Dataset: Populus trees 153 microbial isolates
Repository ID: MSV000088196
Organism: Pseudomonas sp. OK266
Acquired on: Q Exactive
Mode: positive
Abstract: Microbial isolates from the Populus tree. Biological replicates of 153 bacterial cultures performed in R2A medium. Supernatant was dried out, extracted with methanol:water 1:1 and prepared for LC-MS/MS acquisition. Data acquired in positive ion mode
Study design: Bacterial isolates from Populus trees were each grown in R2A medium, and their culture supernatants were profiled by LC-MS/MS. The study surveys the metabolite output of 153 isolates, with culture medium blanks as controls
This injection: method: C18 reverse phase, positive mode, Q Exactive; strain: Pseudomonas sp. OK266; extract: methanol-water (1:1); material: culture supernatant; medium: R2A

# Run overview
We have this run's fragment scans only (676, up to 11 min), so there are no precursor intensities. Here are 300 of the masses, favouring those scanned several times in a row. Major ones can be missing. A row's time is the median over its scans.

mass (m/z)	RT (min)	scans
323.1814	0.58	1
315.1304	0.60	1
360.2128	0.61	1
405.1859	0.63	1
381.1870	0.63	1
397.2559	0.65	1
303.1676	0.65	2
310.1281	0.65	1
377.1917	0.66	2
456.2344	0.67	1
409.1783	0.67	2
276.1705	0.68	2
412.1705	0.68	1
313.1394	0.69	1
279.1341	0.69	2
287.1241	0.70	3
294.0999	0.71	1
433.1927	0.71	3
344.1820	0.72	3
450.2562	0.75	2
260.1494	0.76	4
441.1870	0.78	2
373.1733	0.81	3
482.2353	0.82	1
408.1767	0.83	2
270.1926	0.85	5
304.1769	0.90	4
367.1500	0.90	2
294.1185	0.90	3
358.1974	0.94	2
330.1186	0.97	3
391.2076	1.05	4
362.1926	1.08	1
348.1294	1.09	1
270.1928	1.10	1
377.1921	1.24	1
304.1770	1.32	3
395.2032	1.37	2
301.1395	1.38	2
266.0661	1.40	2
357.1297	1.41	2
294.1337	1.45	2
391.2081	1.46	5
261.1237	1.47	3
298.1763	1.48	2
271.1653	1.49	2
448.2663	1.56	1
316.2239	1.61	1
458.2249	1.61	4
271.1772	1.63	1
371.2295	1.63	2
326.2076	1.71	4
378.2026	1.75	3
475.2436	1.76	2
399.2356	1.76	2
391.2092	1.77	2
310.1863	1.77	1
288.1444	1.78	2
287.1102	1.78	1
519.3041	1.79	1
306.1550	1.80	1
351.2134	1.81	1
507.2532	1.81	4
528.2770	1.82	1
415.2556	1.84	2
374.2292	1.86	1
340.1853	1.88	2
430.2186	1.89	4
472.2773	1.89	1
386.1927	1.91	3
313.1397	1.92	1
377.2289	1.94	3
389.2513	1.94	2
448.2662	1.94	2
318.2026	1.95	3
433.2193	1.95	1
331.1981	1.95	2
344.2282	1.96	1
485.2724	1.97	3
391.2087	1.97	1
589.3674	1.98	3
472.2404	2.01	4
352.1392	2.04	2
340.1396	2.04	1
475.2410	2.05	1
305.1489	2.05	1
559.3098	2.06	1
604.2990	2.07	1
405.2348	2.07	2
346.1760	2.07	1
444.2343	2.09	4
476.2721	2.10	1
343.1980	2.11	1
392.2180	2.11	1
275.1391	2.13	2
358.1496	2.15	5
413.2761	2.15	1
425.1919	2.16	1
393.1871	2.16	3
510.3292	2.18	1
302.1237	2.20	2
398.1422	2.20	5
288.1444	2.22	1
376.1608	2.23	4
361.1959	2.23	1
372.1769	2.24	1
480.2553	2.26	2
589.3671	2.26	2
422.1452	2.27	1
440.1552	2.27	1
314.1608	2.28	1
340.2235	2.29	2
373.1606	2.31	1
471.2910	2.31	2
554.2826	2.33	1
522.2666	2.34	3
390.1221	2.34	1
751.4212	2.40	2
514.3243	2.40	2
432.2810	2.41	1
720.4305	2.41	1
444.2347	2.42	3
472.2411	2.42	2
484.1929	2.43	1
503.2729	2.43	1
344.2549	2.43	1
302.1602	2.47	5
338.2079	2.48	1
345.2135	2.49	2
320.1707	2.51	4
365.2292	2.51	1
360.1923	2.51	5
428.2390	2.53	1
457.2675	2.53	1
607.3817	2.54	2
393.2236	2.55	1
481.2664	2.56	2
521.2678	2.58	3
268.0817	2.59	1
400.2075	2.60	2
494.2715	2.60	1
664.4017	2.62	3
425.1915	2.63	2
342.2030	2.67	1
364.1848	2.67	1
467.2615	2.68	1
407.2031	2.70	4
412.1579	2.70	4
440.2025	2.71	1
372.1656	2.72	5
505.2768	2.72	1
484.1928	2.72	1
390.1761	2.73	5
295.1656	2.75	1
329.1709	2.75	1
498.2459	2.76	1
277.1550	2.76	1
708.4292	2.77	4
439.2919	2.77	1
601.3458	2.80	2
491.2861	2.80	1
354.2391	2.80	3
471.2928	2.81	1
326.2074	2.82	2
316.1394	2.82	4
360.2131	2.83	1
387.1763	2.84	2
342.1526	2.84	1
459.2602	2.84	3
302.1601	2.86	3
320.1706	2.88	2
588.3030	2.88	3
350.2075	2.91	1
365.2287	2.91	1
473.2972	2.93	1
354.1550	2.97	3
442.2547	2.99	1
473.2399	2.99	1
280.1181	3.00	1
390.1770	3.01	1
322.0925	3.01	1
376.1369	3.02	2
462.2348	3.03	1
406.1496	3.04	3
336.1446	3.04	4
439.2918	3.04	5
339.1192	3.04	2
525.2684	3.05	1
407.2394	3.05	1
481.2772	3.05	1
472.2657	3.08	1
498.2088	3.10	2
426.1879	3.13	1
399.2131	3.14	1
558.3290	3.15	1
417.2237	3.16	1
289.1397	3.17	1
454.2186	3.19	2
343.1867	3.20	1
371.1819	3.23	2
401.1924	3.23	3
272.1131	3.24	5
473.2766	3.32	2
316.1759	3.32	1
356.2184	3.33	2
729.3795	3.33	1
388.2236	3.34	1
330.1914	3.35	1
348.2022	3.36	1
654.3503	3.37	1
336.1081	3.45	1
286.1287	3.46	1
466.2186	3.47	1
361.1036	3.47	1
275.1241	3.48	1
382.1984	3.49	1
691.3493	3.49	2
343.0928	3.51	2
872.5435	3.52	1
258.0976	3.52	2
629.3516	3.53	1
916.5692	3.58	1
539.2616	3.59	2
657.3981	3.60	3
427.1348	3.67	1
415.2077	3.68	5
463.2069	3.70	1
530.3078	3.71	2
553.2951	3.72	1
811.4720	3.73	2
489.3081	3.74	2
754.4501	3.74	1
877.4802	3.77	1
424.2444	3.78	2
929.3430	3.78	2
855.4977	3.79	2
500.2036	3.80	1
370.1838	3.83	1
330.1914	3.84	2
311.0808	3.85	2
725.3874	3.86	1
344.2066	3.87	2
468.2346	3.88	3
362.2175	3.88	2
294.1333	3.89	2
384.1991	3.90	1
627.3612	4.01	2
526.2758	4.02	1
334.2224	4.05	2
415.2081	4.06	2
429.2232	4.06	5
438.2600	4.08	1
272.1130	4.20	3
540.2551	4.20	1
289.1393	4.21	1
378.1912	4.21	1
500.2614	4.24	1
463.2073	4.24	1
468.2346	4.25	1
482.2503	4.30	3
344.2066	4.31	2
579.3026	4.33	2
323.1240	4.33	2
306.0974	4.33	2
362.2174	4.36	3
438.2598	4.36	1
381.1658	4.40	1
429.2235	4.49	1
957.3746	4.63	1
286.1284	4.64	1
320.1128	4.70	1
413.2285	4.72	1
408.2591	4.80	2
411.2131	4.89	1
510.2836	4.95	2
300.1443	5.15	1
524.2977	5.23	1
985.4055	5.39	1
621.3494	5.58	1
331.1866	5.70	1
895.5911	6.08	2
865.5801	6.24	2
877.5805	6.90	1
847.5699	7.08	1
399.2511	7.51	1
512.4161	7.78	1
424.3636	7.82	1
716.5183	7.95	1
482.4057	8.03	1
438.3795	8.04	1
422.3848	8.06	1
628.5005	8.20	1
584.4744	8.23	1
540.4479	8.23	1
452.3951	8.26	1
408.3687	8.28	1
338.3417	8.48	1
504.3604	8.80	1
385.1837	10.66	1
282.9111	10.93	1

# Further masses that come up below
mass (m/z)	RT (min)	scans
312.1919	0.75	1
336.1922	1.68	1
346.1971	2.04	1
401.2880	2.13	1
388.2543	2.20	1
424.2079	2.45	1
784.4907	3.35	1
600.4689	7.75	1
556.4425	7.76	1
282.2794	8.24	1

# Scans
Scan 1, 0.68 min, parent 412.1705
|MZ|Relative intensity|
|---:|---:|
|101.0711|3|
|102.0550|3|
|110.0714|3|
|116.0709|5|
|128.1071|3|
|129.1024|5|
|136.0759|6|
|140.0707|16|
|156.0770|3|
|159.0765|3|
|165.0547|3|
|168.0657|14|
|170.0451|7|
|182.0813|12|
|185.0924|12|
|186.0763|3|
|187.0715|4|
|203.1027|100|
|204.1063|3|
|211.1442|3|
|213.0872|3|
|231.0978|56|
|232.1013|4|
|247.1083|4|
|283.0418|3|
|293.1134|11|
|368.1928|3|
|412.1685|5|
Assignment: Tentatively Thr-Glu-Tyr, CC(O)C(N)C(=O)NC(CCC(=O)O)C(=O)NC(Cc1ccc(O)cc1)C(=O)O or a related isomer (C18H25N3O8, [M+H]+). Confidence 0.52.
Possible structures for C18H25N3O8 [M+H]+ (probability): Thr-Glu-Tyr, CC(O)C(N)C(=O)NC(CCC(=O)O)C(=O)NC(Cc1ccc(O)cc1)C(=O)O, p=25%; none of these, p=75%
Annotated peaks: 412.1685 precursor; 293.1134 C14H17N2O5+; 231.0978 C9H15N2O5+; 203.1027 C8H15N2O4+; 185.0924 C8H13N2O3+; 182.0813 C9H12NO3+; 170.0451 C7H8NO4+; 168.0657 C8H10NO3+; 140.0707 C7H10NO2+; 136.0759 C8H10NO+; 116.0709 C5H10NO2+

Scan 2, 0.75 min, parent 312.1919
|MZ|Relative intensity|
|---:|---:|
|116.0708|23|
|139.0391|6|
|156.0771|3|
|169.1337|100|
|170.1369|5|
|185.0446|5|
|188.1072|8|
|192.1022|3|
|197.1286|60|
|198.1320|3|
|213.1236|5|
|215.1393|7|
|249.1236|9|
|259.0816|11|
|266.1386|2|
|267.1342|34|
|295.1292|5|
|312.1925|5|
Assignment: Tentatively Pro-Val-Pro, CC(C)C(NC(=O)C1CCCN1)C(=O)N1CCCC1C(=O)O or a related isomer (C15H25N3O4, [M+H]+). Confidence 0.51. Likely class: Carboxylic acids and derivatives.
Possible structures for C15H25N3O4 [M+H]+ (probability): Pro-Val-Pro, CC(C)C(NC(=O)C1CCCN1)C(=O)N1CCCC1C(=O)O, p=41%; Val-pro-pro, CC(C)C(N)C(=O)N1CCCC1C(=O)N1CCCC1C(=O)O, p=11%; none of these, p=48%
Annotated peaks: 312.1925 precursor; 267.1342 C13H19N2O4+ (C2H7N lost); 249.1236 C13H17N2O3+; 215.1393 C10H19N2O3+ (C5H7NO lost); 213.1236 C10H17N2O3+ (C5H9NO lost); 197.1286 C10H17N2O2+; 188.1072 C12H14NO+; 169.1337 C9H17N2O+; 139.0391 C7H7O3+; 116.0708 C5H10NO2+

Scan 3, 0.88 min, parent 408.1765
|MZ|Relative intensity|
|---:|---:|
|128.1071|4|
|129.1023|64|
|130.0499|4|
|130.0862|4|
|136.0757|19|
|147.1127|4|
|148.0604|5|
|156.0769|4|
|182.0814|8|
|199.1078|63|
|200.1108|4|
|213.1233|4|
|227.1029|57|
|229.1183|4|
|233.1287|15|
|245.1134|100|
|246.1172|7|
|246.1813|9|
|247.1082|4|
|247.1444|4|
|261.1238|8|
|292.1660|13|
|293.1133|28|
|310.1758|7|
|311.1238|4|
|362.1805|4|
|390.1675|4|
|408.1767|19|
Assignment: Tentatively Pro-Glu-Tyr, O=C(O)CCC(NC(=O)C1CCCN1)C(=O)NC(Cc1ccc(O)cc1)C(=O)O or a related isomer (C19H25N3O7, [M+H]+). Confidence 0.52.
Possible structures for C19H25N3O7 [M+H]+ (probability): Pro-Glu-Tyr, O=C(O)CCC(NC(=O)C1CCCN1)C(=O)NC(Cc1ccc(O)cc1)C(=O)O, p=30%; none of these, p=70%
Annotated peaks: 408.1767 precursor; 390.1675 C19H24N3O6+ (H2O lost); 311.1238 C14H19N2O6+ (C5H7NO lost); 310.1758 C15H24N3O4+ (C4H2O3 lost); 293.1133 C14H17N2O5+; 292.1660 C15H22N3O3+; 261.1238 C14H17N2O3+; 245.1134 C10H17N2O5+; 233.1287 C13H17N2O2+; 227.1029 C10H15N2O4+; 199.1078 C9H15N2O3+; 182.0814 C9H12NO3+; 148.0604 C5H10NO4+; 147.1127 C6H15N2O2+; 136.0757 C8H10NO+; 130.0862 C6H12NO2+; 128.1071 C7H14NO+

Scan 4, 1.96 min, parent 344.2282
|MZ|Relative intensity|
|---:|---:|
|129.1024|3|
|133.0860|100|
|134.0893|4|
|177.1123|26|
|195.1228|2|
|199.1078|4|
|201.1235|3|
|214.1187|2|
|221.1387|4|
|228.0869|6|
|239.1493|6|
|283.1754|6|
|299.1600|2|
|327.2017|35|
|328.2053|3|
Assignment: Likely heptaethylene glycol, OCCOCCOCCOCCOCCOCCOCCO (C14H30O8, [M+NH4]+). Confidence 0.80. Likely class: Organooxygen compounds.
Possible structures for C14H30O8 [M+NH4]+ (probability): heptaethylene glycol, OCCOCCOCCOCCOCCOCCOCCO, p=80%; none of these, p=20%
Annotated peaks: 327.2017 C14H31O8+ (NH3 lost); 283.1754 C12H27O7+ (piece *OCCOCCOCCOCCOCCOCCO); 239.1493 C10H23O6+ (piece *OCCOCCOCCOCCOCCO); 177.1123 C8H17O4+ (piece *CCOCCOCCOCCO); 133.0860 C6H13O3+ (piece *CCOCCOCCO)

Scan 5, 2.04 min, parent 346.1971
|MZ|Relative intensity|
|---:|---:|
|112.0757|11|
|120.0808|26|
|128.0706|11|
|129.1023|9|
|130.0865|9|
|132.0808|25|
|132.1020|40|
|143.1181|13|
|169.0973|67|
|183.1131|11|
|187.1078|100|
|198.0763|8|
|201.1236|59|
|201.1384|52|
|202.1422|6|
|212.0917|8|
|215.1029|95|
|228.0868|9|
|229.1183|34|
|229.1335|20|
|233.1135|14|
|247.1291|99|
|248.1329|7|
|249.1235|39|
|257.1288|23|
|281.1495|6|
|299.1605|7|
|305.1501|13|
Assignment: Tentatively Ile-Asp-Val, CCC(C)C(N)C(=O)NC(CC(=O)O)C(=O)NC(C(=O)O)C(C)C or a related isomer (C15H27N3O6, [M+H]+). Confidence 0.51. Likely class: Polypeptides.
Annotated peaks: 299.1605 C14H23N2O5+ (CH5NO lost); 281.1495 C14H21N2O4+; 257.1288 C15H17N2O2+; 249.1235 C13H17N2O3+; 247.1291 C10H19N2O5+ (C5H9NO lost); 233.1135 C9H17N2O5+; 229.1335 C14H17N2O+; 229.1183 C10H17N2O4+; 228.0868 C10H14NO5+; 215.1029 C9H15N2O4+; 212.0917 C10H14NO4+; 201.1384 C13H17N2+; 201.1236 C9H17N2O3+; 198.0763 C9H12NO4+; 187.1078 C8H15N2O3+; 183.1131 C9H15N2O2+; 169.0973 C8H13N2O2+; 143.1181 C7H15N2O+; 132.1020 C6H14NO2+; 132.0808 C9H10N+; 130.0865 C6H12NO2+; 128.0706 C6H10NO2+; 120.0808 C8H10N+; 112.0757 C6H10NO+

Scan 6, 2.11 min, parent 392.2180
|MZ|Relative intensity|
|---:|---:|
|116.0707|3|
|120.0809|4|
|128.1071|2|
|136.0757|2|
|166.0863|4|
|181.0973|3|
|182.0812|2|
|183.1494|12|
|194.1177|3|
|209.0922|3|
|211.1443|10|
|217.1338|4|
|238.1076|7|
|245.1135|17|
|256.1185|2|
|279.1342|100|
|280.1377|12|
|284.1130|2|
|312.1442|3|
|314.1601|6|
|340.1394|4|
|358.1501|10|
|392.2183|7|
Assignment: Tentatively Ile-Pro-Tyr, CCC(C)C(N)C(=O)N1CCCC1C(=O)NC(Cc1ccc(O)cc1)C(=O)O or a related isomer (C20H29N3O5, [M+H]+). Confidence 0.52. Likely class: Carboxylic acids and derivatives.
Possible structures for C20H29N3O5 [M+H]+ (probability): Ile-Pro-Tyr, CCC(C)C(N)C(=O)N1CCCC1C(=O)NC(Cc1ccc(O)cc1)C(=O)O, p=15%; Leu-Pro-Tyr, CC(C)CC(N)C(=O)N1CCCC1C(=O)NC(Cc1ccc(O)cc1)C(=O)O, p=11%; none of these, p=74%
Annotated peaks: 392.2183 precursor; 279.1342 C14H19N2O4+; 245.1135 C10H17N2O5+; 238.1076 C12H16NO4+; 211.1443 C11H19N2O2+; 183.1494 C10H19N2O+; 120.0809 C8H10N+

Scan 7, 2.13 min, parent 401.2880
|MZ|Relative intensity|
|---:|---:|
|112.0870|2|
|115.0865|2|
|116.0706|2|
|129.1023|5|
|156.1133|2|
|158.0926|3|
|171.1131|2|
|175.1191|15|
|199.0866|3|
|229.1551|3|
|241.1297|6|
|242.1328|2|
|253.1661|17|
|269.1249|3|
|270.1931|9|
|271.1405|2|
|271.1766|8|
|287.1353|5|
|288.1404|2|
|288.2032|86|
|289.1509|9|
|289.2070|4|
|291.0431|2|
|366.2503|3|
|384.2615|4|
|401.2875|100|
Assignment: [M+H]+ of C18H36N6O4; probably leucylisoleucylarginine, CCC(C)C(NC(=O)C(N)CC(C)C)C(=O)NC(CCCN=C(N)N)C(=O)O or a near isomer. Confidence 0.73. Likely class: Polypeptides.
Annotated peaks: 401.2875 precursor; 384.2615 C18H34N5O4+ (NH3 lost); 288.2032 C12H26N5O3+; 271.1766 C12H23N4O3+; 270.1931 C12H24N5O2+; 253.1661 C12H21N4O2+; 241.1297 C10H17N4O3+; 175.1191 C6H15N4O2+

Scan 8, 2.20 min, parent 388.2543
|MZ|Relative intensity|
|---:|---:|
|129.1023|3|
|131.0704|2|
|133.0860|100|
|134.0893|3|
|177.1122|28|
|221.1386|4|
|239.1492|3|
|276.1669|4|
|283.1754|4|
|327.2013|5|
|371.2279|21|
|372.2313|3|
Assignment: Octaethylene glycol, OCCOCCOCCOCCOCCOCCOCCOCCO; C16H34O9, [M+NH4]+. No standard was run. Confidence 0.91. Likely class: Organooxygen compounds.
Possible structures for C16H34O9 [M+NH4]+ (probability): Octaethylene glycol, OCCOCCOCCOCCOCCOCCOCCOCCO, p=91%; none of these, p=9%
Annotated peaks: 371.2279 C16H35O9+ (NH3 lost); 327.2013 C14H31O8+ (piece *OCCOCCOCCOCCOCCOCCOCCO); 283.1754 C12H27O7+ (piece *OCCOCCOCCOCCOCCOCCO); 177.1122 C8H17O4+ (piece *CCOCCOCCOCCO); 133.0860 C6H13O3+ (piece *CCOCCOCCO)

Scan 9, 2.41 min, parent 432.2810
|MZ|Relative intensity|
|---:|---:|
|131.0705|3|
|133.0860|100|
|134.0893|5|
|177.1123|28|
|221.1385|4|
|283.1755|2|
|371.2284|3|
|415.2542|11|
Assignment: Nonaethylene glycol, OCCOCCOCCOCCOCCOCCOCCOCCOCCO; C18H38O10, [M+NH4]+. No standard was run. Confidence 0.92. Likely class: Organooxygen compounds.
Possible structures for C18H38O10 [M+NH4]+ (probability): Nonaethylene glycol, OCCOCCOCCOCCOCCOCCOCCOCCOCCO, p=92%; none of these, p=8%
Annotated peaks: 415.2542 C18H39O10+ (NH3 lost); 221.1385 C10H21O5+ (piece *CCOCCOCCOCCOCCO); 177.1123 C8H17O4+ (piece *CCOCCOCCOCCO); 133.0860 C6H13O3+ (piece *CCOCCOCCO)

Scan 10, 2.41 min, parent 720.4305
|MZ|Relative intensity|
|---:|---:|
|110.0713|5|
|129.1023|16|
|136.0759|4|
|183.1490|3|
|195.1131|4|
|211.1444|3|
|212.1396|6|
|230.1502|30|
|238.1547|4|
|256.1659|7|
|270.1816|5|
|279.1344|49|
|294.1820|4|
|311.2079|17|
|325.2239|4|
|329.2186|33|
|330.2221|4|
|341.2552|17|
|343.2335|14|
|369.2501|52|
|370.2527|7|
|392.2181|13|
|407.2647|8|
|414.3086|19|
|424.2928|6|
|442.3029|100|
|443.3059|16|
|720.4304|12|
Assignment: Tentatively CCC(C)C(NC(=O)C(NC(=O)C(CCCCN)NC(=O)C(N)C(C)O)C(C)C)C(=O)N1CCCC1C(=O)NC(Cc1ccc(O)cc1)C(=O)O or a related isomer (C35H57N7O9, [M+H]+). Confidence 0.50.
Annotated peaks: 720.4304 precursor; 424.2928 C21H38N5O4+; 414.3086 C20H40N5O4+; 343.2335 C16H31N4O4+; 341.2552 C17H33N4O3+; 329.2186 C15H29N4O4+; 279.1344 C14H19N2O4+; 270.1816 C13H24N3O3+; 256.1659 C12H22N3O3+; 238.1547 C12H20N3O2+; 230.1502 C10H20N3O3+; 212.1396 C10H18N3O2+; 110.0713 C5H8N3+

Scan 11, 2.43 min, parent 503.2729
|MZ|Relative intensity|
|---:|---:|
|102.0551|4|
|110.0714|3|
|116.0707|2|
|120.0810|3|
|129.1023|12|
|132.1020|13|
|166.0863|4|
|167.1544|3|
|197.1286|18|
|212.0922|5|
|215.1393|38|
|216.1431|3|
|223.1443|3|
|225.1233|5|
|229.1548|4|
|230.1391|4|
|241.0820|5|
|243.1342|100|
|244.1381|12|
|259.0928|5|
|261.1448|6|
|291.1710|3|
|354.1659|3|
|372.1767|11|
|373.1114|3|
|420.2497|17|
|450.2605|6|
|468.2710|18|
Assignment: Tentatively CC(C)CC(N)C(=O)NC(CCC(=O)O)C(=O)NC(CCC(=O)O)C(=O)NC(CC(C)C)C(=O)O or a related isomer (C22H38N4O9, [M+H]+). Confidence 0.51. Likely class: Polypeptides.
Possible structures for C22H38N4O9 [M+H]+ (probability): CC(C)CC(N)C(=O)NC(CCC(=O)O)C(=O)NC(CCC(=O)O)C(=O)NC(CC(C)C)C(=O)O, p=15%; none of these, p=85%
Annotated peaks: 372.1767 C16H26N3O7+; 261.1448 C11H21N2O5+; 259.0928 C10H15N2O6+; 243.1342 C11H19N2O4+; 241.0820 C10H13N2O5+; 225.1233 C11H17N2O3+; 215.1393 C10H19N2O3+; 212.0922 C10H14NO4+; 197.1286 C10H17N2O2+; 132.1020 C6H14NO2+; 102.0551 C4H8NO2+

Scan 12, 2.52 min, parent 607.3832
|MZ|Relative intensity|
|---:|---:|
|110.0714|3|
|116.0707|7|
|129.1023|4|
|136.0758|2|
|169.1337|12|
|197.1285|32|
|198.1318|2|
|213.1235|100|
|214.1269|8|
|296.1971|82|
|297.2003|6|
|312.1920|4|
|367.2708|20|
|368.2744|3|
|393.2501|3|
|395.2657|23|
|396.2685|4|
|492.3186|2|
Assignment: Tentatively CC(C)C(NC(=O)C1CCCN1)C(=O)NC(C(=O)NC(C(=O)N1CCCC1C(=O)N1CCCC1C(=O)O)C(C)C)C(C)C or a related isomer (C30H50N6O7, [M+H]+). Confidence 0.65. Likely class: Polypeptides.
Annotated peaks: 395.2657 C20H35N4O4+; 296.1971 C15H26N3O3+; 213.1235 C10H17N2O3+; 197.1285 C10H17N2O2+; 169.1337 C9H17N2O+; 116.0707 C5H10NO2+

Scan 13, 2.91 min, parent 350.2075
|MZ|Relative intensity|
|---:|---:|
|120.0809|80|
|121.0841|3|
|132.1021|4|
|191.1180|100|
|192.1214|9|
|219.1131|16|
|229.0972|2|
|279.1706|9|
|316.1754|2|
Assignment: Tentatively Ala-Phe-Leu, CC(C)CC(NC(=O)C(Cc1ccccc1)NC(=O)C(C)N)C(=O)O or a related isomer (C18H27N3O4, [M+H]+). Confidence 0.51.
Possible structures for C18H27N3O4 [M+H]+ (probability): Ala-Phe-Leu, CC(C)CC(NC(=O)C(Cc1ccccc1)NC(=O)C(C)N)C(=O)O, p=11%; Ala-Phe-Ile, CCC(C)C(NC(=O)C(Cc1ccccc1)NC(=O)C(C)N)C(=O)O, p=6%; none of these, p=83%
Annotated peaks: 279.1706 C15H23N2O3+ (C3H5NO lost); 219.1131 C12H15N2O2+; 191.1180 C11H15N2O+; 132.1021 C6H14NO2+; 120.0809 C8H10N+

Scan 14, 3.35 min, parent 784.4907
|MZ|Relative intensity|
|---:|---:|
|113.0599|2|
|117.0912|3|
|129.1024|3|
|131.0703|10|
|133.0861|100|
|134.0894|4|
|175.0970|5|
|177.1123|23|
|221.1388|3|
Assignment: Tentatively HO-PEG17-OH, OCCOCCOCCOCCOCCOCCOCCOCCOCCOCCOCCOCCOCCOCCOCCOCCOCCO (C34H70O18, [M+NH4]+). Confidence 0.57. Likely class: Organooxygen compounds.
Possible structures for C34H70O18 [M+NH4]+ (probability): HO-PEG17-OH, OCCOCCOCCOCCOCCOCCOCCOCCOCCOCCOCCOCCOCCOCCOCCOCCOCCO, p=57%; none of these, p=43%
Annotated peaks: 177.1123 C8H17O4+; 175.0970 C8H15O4+; 133.0861 C6H13O3+; 131.0703 C6H11O3+

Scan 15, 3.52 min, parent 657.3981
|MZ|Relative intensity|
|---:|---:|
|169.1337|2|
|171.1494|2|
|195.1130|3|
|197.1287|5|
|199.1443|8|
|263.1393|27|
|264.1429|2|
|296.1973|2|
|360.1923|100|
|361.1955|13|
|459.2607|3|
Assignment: [M+H]+ of C34H52N6O7; probably CC(C)C(N)C(=O)NC(C(=O)NC(C(=O)N1CCCC1C(=O)N1CCCC1C(=O)NC(Cc1ccccc1)C(=O)O)C(C)C)C(C)C or a near isomer. Confidence 0.72. Likely class: Polypeptides.
Annotated peaks: 360.1923 C19H26N3O4+; 263.1393 C14H19N2O3+; 199.1443 C10H19N2O2+; 197.1287 C10H17N2O2+

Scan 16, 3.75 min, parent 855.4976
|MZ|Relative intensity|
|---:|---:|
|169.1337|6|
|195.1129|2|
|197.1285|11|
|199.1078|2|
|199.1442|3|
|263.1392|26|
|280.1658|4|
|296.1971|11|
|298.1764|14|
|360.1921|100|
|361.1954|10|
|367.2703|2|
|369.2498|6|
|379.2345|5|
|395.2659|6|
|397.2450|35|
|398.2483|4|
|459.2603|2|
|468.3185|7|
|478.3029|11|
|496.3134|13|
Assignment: Tentatively CC(C)C(NC(=O)C(NC(=O)C1CCCN1C(=O)C(N)C(C)O)C(C)C)C(=O)NC(C(=O)N1CCCC1C(=O)N1CCCC1C(=O)NC(Cc1ccccc1)C(=O)O)C(C)C or a related isomer (C43H66N8O10, [M+H]+). Confidence 0.63. Likely class: Polypeptides.
Annotated peaks: 298.1764 C14H24N3O4+; 296.1971 C15H26N3O3+; 263.1392 C14H19N2O3+; 197.1285 C10H17N2O2+; 169.1337 C9H17N2O+

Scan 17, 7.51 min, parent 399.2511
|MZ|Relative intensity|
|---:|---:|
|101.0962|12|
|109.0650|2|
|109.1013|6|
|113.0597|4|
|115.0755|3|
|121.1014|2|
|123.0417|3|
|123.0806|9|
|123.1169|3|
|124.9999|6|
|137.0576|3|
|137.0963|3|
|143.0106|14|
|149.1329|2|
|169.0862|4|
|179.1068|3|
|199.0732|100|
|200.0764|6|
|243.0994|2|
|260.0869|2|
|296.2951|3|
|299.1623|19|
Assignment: C18H39O7P, [M+H]+: Tri(butoxyethyl)phosphate or an isomer (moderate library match). CCCCOCCOP(=O)(OCCOCCCC)OCCOCCCC. Class: Organic acids and derivatives / Organic phosphoric acids and derivatives.
Annotated peaks: 299.1623 C12H28O6P+; 243.0994 C8H20O6P+; 199.0732 C6H16O5P+; 143.0106 C2H8O5P+; 124.9999 C2H6O4P+

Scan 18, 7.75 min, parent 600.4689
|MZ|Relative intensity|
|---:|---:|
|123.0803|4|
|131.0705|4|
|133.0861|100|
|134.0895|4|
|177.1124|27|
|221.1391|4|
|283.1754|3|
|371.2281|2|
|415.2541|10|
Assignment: [M+NH4]+ of C30H62O10; probably Polidocanol, CCCCCCCCCCCCOCCOCCOCCOCCOCCOCCOCCOCCOCCO or a near isomer. Confidence 0.88. Likely class: Organooxygen compounds.
Annotated peaks: 415.2541 C18H39O10+; 221.1391 C10H21O5+; 177.1124 C8H17O4+; 133.0861 C6H13O3+

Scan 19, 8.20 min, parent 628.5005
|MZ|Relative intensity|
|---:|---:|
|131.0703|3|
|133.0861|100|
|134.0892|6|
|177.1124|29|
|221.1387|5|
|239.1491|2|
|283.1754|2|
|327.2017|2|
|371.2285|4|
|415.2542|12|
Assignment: Tentatively CCCCCCCCCCCCCCOCCOCCOCCOCCOCCOCCOCCOCCOCCO or a related isomer (C32H66O10, [M+NH4]+). Confidence 0.52. Likely class: Organooxygen compounds.
Annotated peaks: 415.2542 C18H39O10+; 221.1387 C10H21O5+; 177.1124 C8H17O4+; 133.0861 C6H13O3+

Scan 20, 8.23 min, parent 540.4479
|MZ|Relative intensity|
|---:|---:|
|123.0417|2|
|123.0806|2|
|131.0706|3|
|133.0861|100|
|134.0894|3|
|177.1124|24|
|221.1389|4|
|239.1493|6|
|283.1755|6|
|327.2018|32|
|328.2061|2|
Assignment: Tentatively CCCCCCCCCCCCCCOCCOCCOCCOCCOCCOCCOCCO or a related isomer (C28H58O8, [M+NH4]+). Confidence 0.51. Likely class: Organooxygen compounds.
Annotated peaks: 327.2018 C14H31O8+; 283.1755 C12H27O7+; 239.1493 C10H23O6+

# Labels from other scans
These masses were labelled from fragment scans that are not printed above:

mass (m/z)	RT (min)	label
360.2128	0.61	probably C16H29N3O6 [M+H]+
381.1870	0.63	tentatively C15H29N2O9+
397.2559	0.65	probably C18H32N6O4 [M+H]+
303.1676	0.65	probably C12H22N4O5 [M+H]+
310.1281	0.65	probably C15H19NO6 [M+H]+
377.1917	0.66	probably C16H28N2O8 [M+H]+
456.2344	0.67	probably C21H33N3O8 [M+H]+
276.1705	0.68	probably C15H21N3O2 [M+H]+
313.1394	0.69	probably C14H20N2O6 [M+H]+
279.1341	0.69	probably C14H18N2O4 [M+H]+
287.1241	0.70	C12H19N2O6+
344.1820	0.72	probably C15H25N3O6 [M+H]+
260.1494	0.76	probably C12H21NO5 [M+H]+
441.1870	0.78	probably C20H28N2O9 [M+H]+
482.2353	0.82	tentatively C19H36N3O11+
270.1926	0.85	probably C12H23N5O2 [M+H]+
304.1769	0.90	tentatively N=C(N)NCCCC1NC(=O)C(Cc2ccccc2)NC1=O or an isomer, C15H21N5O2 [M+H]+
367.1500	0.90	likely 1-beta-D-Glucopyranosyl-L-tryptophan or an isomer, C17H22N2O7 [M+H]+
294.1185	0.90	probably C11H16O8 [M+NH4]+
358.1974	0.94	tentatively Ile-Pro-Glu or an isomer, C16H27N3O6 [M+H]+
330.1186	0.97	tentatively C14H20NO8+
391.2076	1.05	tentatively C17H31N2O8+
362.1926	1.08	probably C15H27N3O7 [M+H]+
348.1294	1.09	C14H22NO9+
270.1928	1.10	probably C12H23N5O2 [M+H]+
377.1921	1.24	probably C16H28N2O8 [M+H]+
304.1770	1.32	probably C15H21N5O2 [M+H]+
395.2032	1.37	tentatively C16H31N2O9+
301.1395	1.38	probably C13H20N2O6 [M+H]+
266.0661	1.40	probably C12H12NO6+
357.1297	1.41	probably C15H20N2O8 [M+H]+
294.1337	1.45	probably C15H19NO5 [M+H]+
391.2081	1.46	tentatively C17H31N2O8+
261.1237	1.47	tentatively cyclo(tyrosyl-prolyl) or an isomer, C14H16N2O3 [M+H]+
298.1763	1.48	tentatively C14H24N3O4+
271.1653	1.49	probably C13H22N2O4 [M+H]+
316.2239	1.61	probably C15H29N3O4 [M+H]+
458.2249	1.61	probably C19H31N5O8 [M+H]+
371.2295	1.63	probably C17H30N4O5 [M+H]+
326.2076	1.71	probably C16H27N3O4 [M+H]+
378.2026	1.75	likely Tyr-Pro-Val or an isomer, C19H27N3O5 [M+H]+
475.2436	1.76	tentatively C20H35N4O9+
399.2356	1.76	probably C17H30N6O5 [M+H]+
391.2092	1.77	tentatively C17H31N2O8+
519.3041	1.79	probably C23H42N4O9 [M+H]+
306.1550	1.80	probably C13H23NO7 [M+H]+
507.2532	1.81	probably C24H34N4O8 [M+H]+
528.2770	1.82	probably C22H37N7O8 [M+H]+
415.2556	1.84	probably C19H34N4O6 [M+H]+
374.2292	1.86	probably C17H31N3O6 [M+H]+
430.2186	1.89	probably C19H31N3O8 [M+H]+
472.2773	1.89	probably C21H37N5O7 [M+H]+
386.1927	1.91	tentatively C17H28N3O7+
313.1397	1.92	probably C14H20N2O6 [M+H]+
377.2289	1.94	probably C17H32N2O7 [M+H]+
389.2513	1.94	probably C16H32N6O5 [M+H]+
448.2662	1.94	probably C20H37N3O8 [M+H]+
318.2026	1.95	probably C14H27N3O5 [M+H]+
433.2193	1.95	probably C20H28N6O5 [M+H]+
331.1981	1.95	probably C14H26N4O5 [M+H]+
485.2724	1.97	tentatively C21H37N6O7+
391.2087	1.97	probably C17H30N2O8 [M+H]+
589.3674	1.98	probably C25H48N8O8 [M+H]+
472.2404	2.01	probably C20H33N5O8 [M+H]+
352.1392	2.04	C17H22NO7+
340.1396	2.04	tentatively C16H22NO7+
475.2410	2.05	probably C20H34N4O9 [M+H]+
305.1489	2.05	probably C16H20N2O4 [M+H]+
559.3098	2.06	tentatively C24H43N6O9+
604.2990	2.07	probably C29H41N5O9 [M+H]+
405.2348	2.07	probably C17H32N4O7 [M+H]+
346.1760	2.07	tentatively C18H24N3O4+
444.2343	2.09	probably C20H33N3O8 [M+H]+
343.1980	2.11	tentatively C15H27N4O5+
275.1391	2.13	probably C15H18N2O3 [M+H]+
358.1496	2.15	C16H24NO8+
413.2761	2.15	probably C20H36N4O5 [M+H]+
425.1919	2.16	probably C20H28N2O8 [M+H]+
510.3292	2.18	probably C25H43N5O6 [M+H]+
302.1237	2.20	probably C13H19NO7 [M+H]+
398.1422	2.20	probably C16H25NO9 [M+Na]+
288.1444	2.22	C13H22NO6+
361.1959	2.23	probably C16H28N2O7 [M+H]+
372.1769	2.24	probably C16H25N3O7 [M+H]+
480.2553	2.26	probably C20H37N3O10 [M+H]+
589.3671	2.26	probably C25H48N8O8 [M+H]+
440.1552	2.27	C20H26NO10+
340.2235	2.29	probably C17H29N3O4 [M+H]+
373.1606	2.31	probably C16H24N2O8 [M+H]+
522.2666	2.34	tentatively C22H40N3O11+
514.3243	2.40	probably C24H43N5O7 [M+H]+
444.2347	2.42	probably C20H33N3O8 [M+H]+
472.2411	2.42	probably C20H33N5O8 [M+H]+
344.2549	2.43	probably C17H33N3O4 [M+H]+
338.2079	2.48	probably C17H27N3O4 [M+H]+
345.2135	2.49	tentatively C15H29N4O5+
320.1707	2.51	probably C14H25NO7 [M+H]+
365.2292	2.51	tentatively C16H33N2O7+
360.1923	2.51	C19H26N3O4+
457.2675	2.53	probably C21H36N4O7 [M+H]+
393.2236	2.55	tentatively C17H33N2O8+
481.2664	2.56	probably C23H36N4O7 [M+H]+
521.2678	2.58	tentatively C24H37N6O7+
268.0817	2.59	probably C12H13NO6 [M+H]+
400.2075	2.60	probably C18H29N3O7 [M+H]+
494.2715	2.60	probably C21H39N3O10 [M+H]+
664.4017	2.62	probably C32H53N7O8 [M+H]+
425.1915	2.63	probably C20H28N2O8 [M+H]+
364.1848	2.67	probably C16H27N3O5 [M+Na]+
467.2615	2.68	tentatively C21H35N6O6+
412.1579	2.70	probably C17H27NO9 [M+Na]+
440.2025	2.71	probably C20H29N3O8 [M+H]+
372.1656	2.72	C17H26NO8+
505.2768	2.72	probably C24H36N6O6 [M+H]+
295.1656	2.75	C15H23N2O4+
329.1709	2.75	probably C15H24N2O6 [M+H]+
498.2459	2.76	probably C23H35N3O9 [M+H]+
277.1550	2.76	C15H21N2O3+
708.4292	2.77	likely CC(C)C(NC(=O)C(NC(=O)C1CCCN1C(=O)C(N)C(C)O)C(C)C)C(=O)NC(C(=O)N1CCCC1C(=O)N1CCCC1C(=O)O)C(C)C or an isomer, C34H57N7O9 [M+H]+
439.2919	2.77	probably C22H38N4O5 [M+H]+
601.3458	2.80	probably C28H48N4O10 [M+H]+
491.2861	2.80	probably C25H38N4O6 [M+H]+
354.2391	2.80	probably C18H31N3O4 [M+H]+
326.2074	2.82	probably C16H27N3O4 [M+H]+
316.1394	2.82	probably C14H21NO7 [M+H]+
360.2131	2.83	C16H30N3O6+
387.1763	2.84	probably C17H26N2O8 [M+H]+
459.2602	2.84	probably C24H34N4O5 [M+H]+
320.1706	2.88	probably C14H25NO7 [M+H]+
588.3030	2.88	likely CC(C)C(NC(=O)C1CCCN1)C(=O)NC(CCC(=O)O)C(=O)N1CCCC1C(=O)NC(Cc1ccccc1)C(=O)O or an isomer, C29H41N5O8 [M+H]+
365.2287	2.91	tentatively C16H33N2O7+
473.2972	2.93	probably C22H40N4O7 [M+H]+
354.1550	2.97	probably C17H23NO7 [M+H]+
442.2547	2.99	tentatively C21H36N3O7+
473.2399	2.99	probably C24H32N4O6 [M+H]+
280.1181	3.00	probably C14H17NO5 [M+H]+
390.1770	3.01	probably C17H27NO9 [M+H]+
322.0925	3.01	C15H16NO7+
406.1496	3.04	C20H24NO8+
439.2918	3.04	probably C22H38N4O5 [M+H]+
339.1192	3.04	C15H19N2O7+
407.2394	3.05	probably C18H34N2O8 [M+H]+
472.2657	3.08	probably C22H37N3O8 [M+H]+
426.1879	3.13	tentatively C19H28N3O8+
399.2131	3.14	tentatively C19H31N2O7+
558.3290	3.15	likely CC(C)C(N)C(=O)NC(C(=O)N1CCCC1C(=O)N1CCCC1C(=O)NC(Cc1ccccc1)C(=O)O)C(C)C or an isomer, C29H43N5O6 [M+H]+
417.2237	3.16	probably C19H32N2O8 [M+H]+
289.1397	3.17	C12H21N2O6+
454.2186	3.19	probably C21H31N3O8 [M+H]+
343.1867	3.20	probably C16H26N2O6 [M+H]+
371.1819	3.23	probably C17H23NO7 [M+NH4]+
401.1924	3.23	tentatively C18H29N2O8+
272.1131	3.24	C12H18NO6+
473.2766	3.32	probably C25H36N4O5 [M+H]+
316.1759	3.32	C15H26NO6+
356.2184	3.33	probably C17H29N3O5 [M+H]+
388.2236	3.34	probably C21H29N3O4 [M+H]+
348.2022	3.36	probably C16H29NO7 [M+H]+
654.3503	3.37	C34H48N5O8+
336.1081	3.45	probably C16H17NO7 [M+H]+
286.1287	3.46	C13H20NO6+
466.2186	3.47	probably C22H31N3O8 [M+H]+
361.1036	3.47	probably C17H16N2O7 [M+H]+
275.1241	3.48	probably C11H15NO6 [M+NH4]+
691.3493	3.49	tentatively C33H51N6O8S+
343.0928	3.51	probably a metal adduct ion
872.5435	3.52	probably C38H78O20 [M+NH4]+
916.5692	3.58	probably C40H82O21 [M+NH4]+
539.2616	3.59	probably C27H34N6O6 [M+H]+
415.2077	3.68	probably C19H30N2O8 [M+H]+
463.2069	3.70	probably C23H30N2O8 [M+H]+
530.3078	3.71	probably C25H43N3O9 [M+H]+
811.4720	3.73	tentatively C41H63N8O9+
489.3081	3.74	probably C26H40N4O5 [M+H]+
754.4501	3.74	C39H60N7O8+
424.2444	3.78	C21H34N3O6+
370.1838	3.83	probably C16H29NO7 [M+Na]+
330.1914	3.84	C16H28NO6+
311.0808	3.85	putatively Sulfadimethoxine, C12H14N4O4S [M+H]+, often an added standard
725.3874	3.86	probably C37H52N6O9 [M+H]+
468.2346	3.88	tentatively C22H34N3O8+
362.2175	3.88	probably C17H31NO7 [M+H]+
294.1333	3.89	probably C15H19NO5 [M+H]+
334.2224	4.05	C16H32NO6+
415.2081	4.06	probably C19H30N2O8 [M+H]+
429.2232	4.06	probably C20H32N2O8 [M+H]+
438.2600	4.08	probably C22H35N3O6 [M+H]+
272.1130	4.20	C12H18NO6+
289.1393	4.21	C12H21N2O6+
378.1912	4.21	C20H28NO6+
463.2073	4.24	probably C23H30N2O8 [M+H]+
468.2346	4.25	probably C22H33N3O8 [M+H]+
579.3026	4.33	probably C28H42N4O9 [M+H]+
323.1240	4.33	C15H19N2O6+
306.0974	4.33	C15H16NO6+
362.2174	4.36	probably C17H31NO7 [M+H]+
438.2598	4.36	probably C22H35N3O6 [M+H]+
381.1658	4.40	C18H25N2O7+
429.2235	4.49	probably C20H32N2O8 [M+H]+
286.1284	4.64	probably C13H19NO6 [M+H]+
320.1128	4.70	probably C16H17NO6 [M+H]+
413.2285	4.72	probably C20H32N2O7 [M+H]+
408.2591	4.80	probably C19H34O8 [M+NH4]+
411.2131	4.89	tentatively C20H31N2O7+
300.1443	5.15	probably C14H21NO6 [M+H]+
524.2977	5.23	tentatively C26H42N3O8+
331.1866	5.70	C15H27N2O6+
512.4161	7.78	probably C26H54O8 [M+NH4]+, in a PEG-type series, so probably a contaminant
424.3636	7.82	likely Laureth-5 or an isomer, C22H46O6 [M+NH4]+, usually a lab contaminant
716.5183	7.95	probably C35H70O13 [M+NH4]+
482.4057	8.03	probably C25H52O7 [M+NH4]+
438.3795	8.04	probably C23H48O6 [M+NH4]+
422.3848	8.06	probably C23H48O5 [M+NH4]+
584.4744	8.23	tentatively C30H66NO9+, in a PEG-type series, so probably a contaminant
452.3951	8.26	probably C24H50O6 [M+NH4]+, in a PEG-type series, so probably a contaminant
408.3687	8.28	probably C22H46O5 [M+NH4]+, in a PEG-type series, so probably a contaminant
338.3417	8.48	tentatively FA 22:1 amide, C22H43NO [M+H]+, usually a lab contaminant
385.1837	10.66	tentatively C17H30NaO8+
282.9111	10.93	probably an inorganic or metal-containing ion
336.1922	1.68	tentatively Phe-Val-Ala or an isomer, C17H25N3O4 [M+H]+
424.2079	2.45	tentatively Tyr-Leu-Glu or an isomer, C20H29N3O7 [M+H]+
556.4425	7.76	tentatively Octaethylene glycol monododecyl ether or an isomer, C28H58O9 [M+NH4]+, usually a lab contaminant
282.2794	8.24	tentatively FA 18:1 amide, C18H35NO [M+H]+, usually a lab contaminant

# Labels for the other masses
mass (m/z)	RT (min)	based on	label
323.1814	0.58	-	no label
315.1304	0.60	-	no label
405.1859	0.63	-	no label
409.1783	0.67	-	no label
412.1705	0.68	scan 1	tentatively Thr-Glu-Tyr or an isomer, C18H25N3O8 [M+H]+
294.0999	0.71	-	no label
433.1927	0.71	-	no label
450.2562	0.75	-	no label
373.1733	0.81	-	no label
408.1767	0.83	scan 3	tentatively Pro-Glu-Tyr or an isomer, C19H25N3O7 [M+H]+
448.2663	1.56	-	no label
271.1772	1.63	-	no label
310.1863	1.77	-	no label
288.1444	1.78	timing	probably [M+H-H2O]+ of the molecule that gives 306.1550 (C13H23NO7)
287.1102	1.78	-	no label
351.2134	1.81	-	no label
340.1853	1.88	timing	probably [M+Na]+ of the molecule that gives 318.2026 (C14H27N3O5)
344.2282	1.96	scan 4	likely heptaethylene glycol, C14H30O8 [M+NH4]+, usually a lab contaminant
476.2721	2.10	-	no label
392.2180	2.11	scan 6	tentatively Ile-Pro-Tyr or an isomer, C20H29N3O5 [M+H]+
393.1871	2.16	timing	probably [M+NH4]+ of the molecule that gives 398.1422 (C16H25NO9)
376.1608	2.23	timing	probably [M+H]+ of the molecule that gives 398.1422 (C16H25NO9)
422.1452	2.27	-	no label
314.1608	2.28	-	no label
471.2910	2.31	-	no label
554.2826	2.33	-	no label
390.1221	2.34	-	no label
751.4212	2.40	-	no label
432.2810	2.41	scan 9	Nonaethylene glycol, C18H38O10 [M+NH4]+, usually a lab contaminant
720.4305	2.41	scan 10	tentatively CCC(C)C(NC(=O)C(NC(=O)C(CCCCN)NC(=O)C(N)C(C)O)C(C)C)C(=O)N1CCCC1C(=O)NC(Cc1ccc(O)cc1)C(=O)O or an isomer, C35H57N7O9 [M+H]+
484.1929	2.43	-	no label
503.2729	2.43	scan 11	tentatively CC(C)CC(N)C(=O)NC(CCC(=O)O)C(=O)NC(CCC(=O)O)C(=O)NC(CC(C)C)C(=O)O or an isomer, C22H38N4O9 [M+H]+
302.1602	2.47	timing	probably [M+H-H2O]+ of the molecule that gives 320.1707 (C14H25NO7)
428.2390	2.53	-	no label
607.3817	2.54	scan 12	tentatively CC(C)C(NC(=O)C1CCCN1)C(=O)NC(C(=O)NC(C(=O)N1CCCC1C(=O)N1CCCC1C(=O)O)C(C)C)C(C)C or an isomer, C30H50N6O7 [M+H]+
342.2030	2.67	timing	probably [M+H]+ of the molecule that gives 364.1848 (C16H27N3O5)
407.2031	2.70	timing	probably [M+NH4]+ of the molecule that gives 412.1579 (C17H27NO9)
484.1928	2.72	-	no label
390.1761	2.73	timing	probably [M+H]+ of the molecule that gives 412.1579 (C17H27NO9)
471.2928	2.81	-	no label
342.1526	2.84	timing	probably [M+Na]+ of the molecule that gives 320.1706 (C14H25NO7)
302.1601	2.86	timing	probably [M+H-H2O]+ of the molecule that gives 320.1706 (C14H25NO7)
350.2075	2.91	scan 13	tentatively Ala-Phe-Leu or an isomer, C18H27N3O4 [M+H]+
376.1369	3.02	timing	probably [M+Na]+ of the molecule that gives 354.1550 (C17H23NO7)
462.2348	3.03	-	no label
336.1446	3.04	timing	probably [M+H-H2O]+ of the molecule that gives 354.1550 (C17H23NO7)
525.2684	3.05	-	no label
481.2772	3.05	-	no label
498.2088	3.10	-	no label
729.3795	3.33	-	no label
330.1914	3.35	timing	probably [M+H-H2O]+ of the molecule that gives 348.2022 (C16H29NO7)
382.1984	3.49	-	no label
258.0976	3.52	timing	probably [M+H]+ of the molecule that gives 275.1241 (C11H15NO6)
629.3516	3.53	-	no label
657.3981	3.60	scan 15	likely CC(C)C(N)C(=O)NC(C(=O)NC(C(=O)N1CCCC1C(=O)N1CCCC1C(=O)NC(Cc1ccccc1)C(=O)O)C(C)C)C(C)C or an isomer, C34H52N6O7 [M+H]+
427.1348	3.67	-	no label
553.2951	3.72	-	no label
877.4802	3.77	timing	probably [M+Na]+ of the molecule that gives 855.4977 (C43H66N8O10)
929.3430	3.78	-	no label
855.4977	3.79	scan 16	tentatively CC(C)C(NC(=O)C(NC(=O)C1CCCN1C(=O)C(N)C(C)O)C(C)C)C(=O)NC(C(=O)N1CCCC1C(=O)N1CCCC1C(=O)NC(Cc1ccccc1)C(=O)O)C(C)C or an isomer, C43H66N8O10 [M+H]+
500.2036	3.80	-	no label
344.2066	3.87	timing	probably [M+H-H2O]+ of the molecule that gives 362.2175 (C17H31NO7)
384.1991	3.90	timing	probably [M+Na]+ of the molecule that gives 362.2175 (C17H31NO7)
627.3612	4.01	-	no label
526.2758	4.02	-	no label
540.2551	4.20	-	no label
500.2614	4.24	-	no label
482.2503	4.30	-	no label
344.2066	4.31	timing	probably [M+H-H2O]+ of the molecule that gives 362.2174 (C17H31NO7)
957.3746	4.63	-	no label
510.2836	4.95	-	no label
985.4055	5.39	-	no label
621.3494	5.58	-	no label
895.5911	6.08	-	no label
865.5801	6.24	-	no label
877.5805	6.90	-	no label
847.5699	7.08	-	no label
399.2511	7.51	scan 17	tentatively Tri(butoxyethyl)phosphate or an isomer, C18H39O7P [M+H]+, usually a lab contaminant
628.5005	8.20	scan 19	tentatively CCCCCCCCCCCCCCOCCOCCOCCOCCOCCOCCOCCOCCOCCO or an isomer, C32H66O10 [M+NH4]+, usually a lab contaminant
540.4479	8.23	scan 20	tentatively CCCCCCCCCCCCCCOCCOCCOCCOCCOCCOCCOCCO or an isomer, C28H58O8 [M+NH4]+, usually a lab contaminant
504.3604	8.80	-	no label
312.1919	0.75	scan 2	tentatively Pro-Val-Pro or an isomer, C15H25N3O4 [M+H]+
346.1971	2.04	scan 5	tentatively Ile-Asp-Val or an isomer, C15H27N3O6 [M+H]+
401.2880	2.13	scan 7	likely leucylisoleucylarginine or an isomer, C18H36N6O4 [M+H]+
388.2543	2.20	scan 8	Octaethylene glycol, C16H34O9 [M+NH4]+, usually a lab contaminant
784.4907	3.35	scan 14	tentatively HO-PEG17-OH, C34H70O18 [M+NH4]+, usually a lab contaminant
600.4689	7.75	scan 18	likely Polidocanol or an isomer, C30H62O10 [M+NH4]+, usually a lab contaminant

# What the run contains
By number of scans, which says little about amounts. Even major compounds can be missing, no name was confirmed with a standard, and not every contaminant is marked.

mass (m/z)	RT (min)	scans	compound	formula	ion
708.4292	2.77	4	likely CC(C)C(NC(=O)C(NC(=O)C1CCCN1C(=O)C(N)C(C)O)C(C)C)C(=O)NC(C(=O)N1CCCC1C(=O)N1CCCC1C(=O)O)C(C)C or an isomer	C34H57N7O9	[M+H]+
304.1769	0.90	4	tentatively N=C(N)NCCCC1NC(=O)C(Cc2ccccc2)NC1=O or an isomer	C15H21N5O2	[M+H]+
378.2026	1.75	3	likely Tyr-Pro-Val or an isomer	C19H27N3O5	[M+H]+
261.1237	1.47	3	tentatively cyclo(tyrosyl-prolyl) or an isomer	C14H16N2O3	[M+H]+
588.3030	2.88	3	likely CC(C)C(NC(=O)C1CCCN1)C(=O)NC(CCC(=O)O)C(=O)N1CCCC1C(=O)NC(Cc1ccccc1)C(=O)O or an isomer	C29H41N5O8	[M+H]+
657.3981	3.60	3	likely CC(C)C(N)C(=O)NC(C(=O)NC(C(=O)N1CCCC1C(=O)N1CCCC1C(=O)NC(Cc1ccccc1)C(=O)O)C(C)C)C(C)C or an isomer	C34H52N6O7	[M+H]+
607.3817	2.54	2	tentatively CC(C)C(NC(=O)C1CCCN1)C(=O)NC(C(=O)NC(C(=O)N1CCCC1C(=O)N1CCCC1C(=O)O)C(C)C)C(C)C or an isomer	C30H50N6O7	[M+H]+
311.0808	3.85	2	putatively Sulfadimethoxine, often an added standard	C12H14N4O4S	[M+H]+
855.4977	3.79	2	tentatively CC(C)C(NC(=O)C(NC(=O)C1CCCN1C(=O)C(N)C(C)O)C(C)C)C(=O)NC(C(=O)N1CCCC1C(=O)N1CCCC1C(=O)NC(Cc1ccccc1)C(=O)O)C(C)C or an isomer	C43H66N8O10	[M+H]+
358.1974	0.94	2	tentatively Ile-Pro-Glu or an isomer	C16H27N3O6	[M+H]+
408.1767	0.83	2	tentatively Pro-Glu-Tyr or an isomer	C19H25N3O7	[M+H]+
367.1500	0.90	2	likely 1-beta-D-Glucopyranosyl-L-tryptophan or an isomer	C17H22N2O7	[M+H]+
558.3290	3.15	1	likely CC(C)C(N)C(=O)NC(C(=O)N1CCCC1C(=O)N1CCCC1C(=O)NC(Cc1ccccc1)C(=O)O)C(C)C or an isomer	C29H43N5O6	[M+H]+
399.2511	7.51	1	tentatively Tri(butoxyethyl)phosphate or an isomer, usually a lab contaminant	C18H39O7P	[M+H]+
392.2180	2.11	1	tentatively Ile-Pro-Tyr or an isomer	C20H29N3O5	[M+H]+
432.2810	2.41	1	Nonaethylene glycol, usually a lab contaminant	C18H38O10	[M+NH4]+
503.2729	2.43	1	tentatively CC(C)CC(N)C(=O)NC(CCC(=O)O)C(=O)NC(CCC(=O)O)C(=O)NC(CC(C)C)C(=O)O or an isomer	C22H38N4O9	[M+H]+
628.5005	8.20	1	tentatively CCCCCCCCCCCCCCOCCOCCOCCOCCOCCOCCOCCOCCOCCO or an isomer, usually a lab contaminant	C32H66O10	[M+NH4]+
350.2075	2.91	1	tentatively Ala-Phe-Leu or an isomer	C18H27N3O4	[M+H]+
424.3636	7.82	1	likely Laureth-5 or an isomer, usually a lab contaminant	C22H46O6	[M+NH4]+
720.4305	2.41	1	tentatively CCC(C)C(NC(=O)C(NC(=O)C(CCCCN)NC(=O)C(N)C(C)O)C(C)C)C(=O)N1CCCC1C(=O)NC(Cc1ccc(O)cc1)C(=O)O or an isomer	C35H57N7O9	[M+H]+
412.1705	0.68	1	tentatively Thr-Glu-Tyr or an isomer	C18H25N3O8	[M+H]+
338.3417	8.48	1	tentatively FA 22:1 amide, usually a lab contaminant	C22H43NO	[M+H]+
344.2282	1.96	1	likely heptaethylene glycol, usually a lab contaminant	C14H30O8	[M+NH4]+
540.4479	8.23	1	tentatively CCCCCCCCCCCCCCOCCOCCOCCOCCOCCOCCOCCO or an isomer, usually a lab contaminant	C28H58O8	[M+NH4]+
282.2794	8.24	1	tentatively FA 18:1 amide, usually a lab contaminant	C18H35NO	[M+H]+
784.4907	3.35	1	tentatively HO-PEG17-OH, usually a lab contaminant	C34H70O18	[M+NH4]+
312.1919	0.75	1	tentatively Pro-Val-Pro or an isomer	C15H25N3O4	[M+H]+
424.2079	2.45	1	tentatively Tyr-Leu-Glu or an isomer	C20H29N3O7	[M+H]+
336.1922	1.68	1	tentatively Phe-Val-Ala or an isomer	C17H25N3O4	[M+H]+
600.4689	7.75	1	likely Polidocanol or an isomer, usually a lab contaminant	C30H62O10	[M+NH4]+
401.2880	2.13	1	likely leucylisoleucylarginine or an isomer	C18H36N6O4	[M+H]+
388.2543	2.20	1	Octaethylene glycol, usually a lab contaminant	C16H34O9	[M+NH4]+
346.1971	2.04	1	tentatively Ile-Asp-Val or an isomer	C15H27N3O6	[M+H]+
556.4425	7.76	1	tentatively Octaethylene glycol monododecyl ether or an isomer, usually a lab contaminant	C28H58O9	[M+NH4]+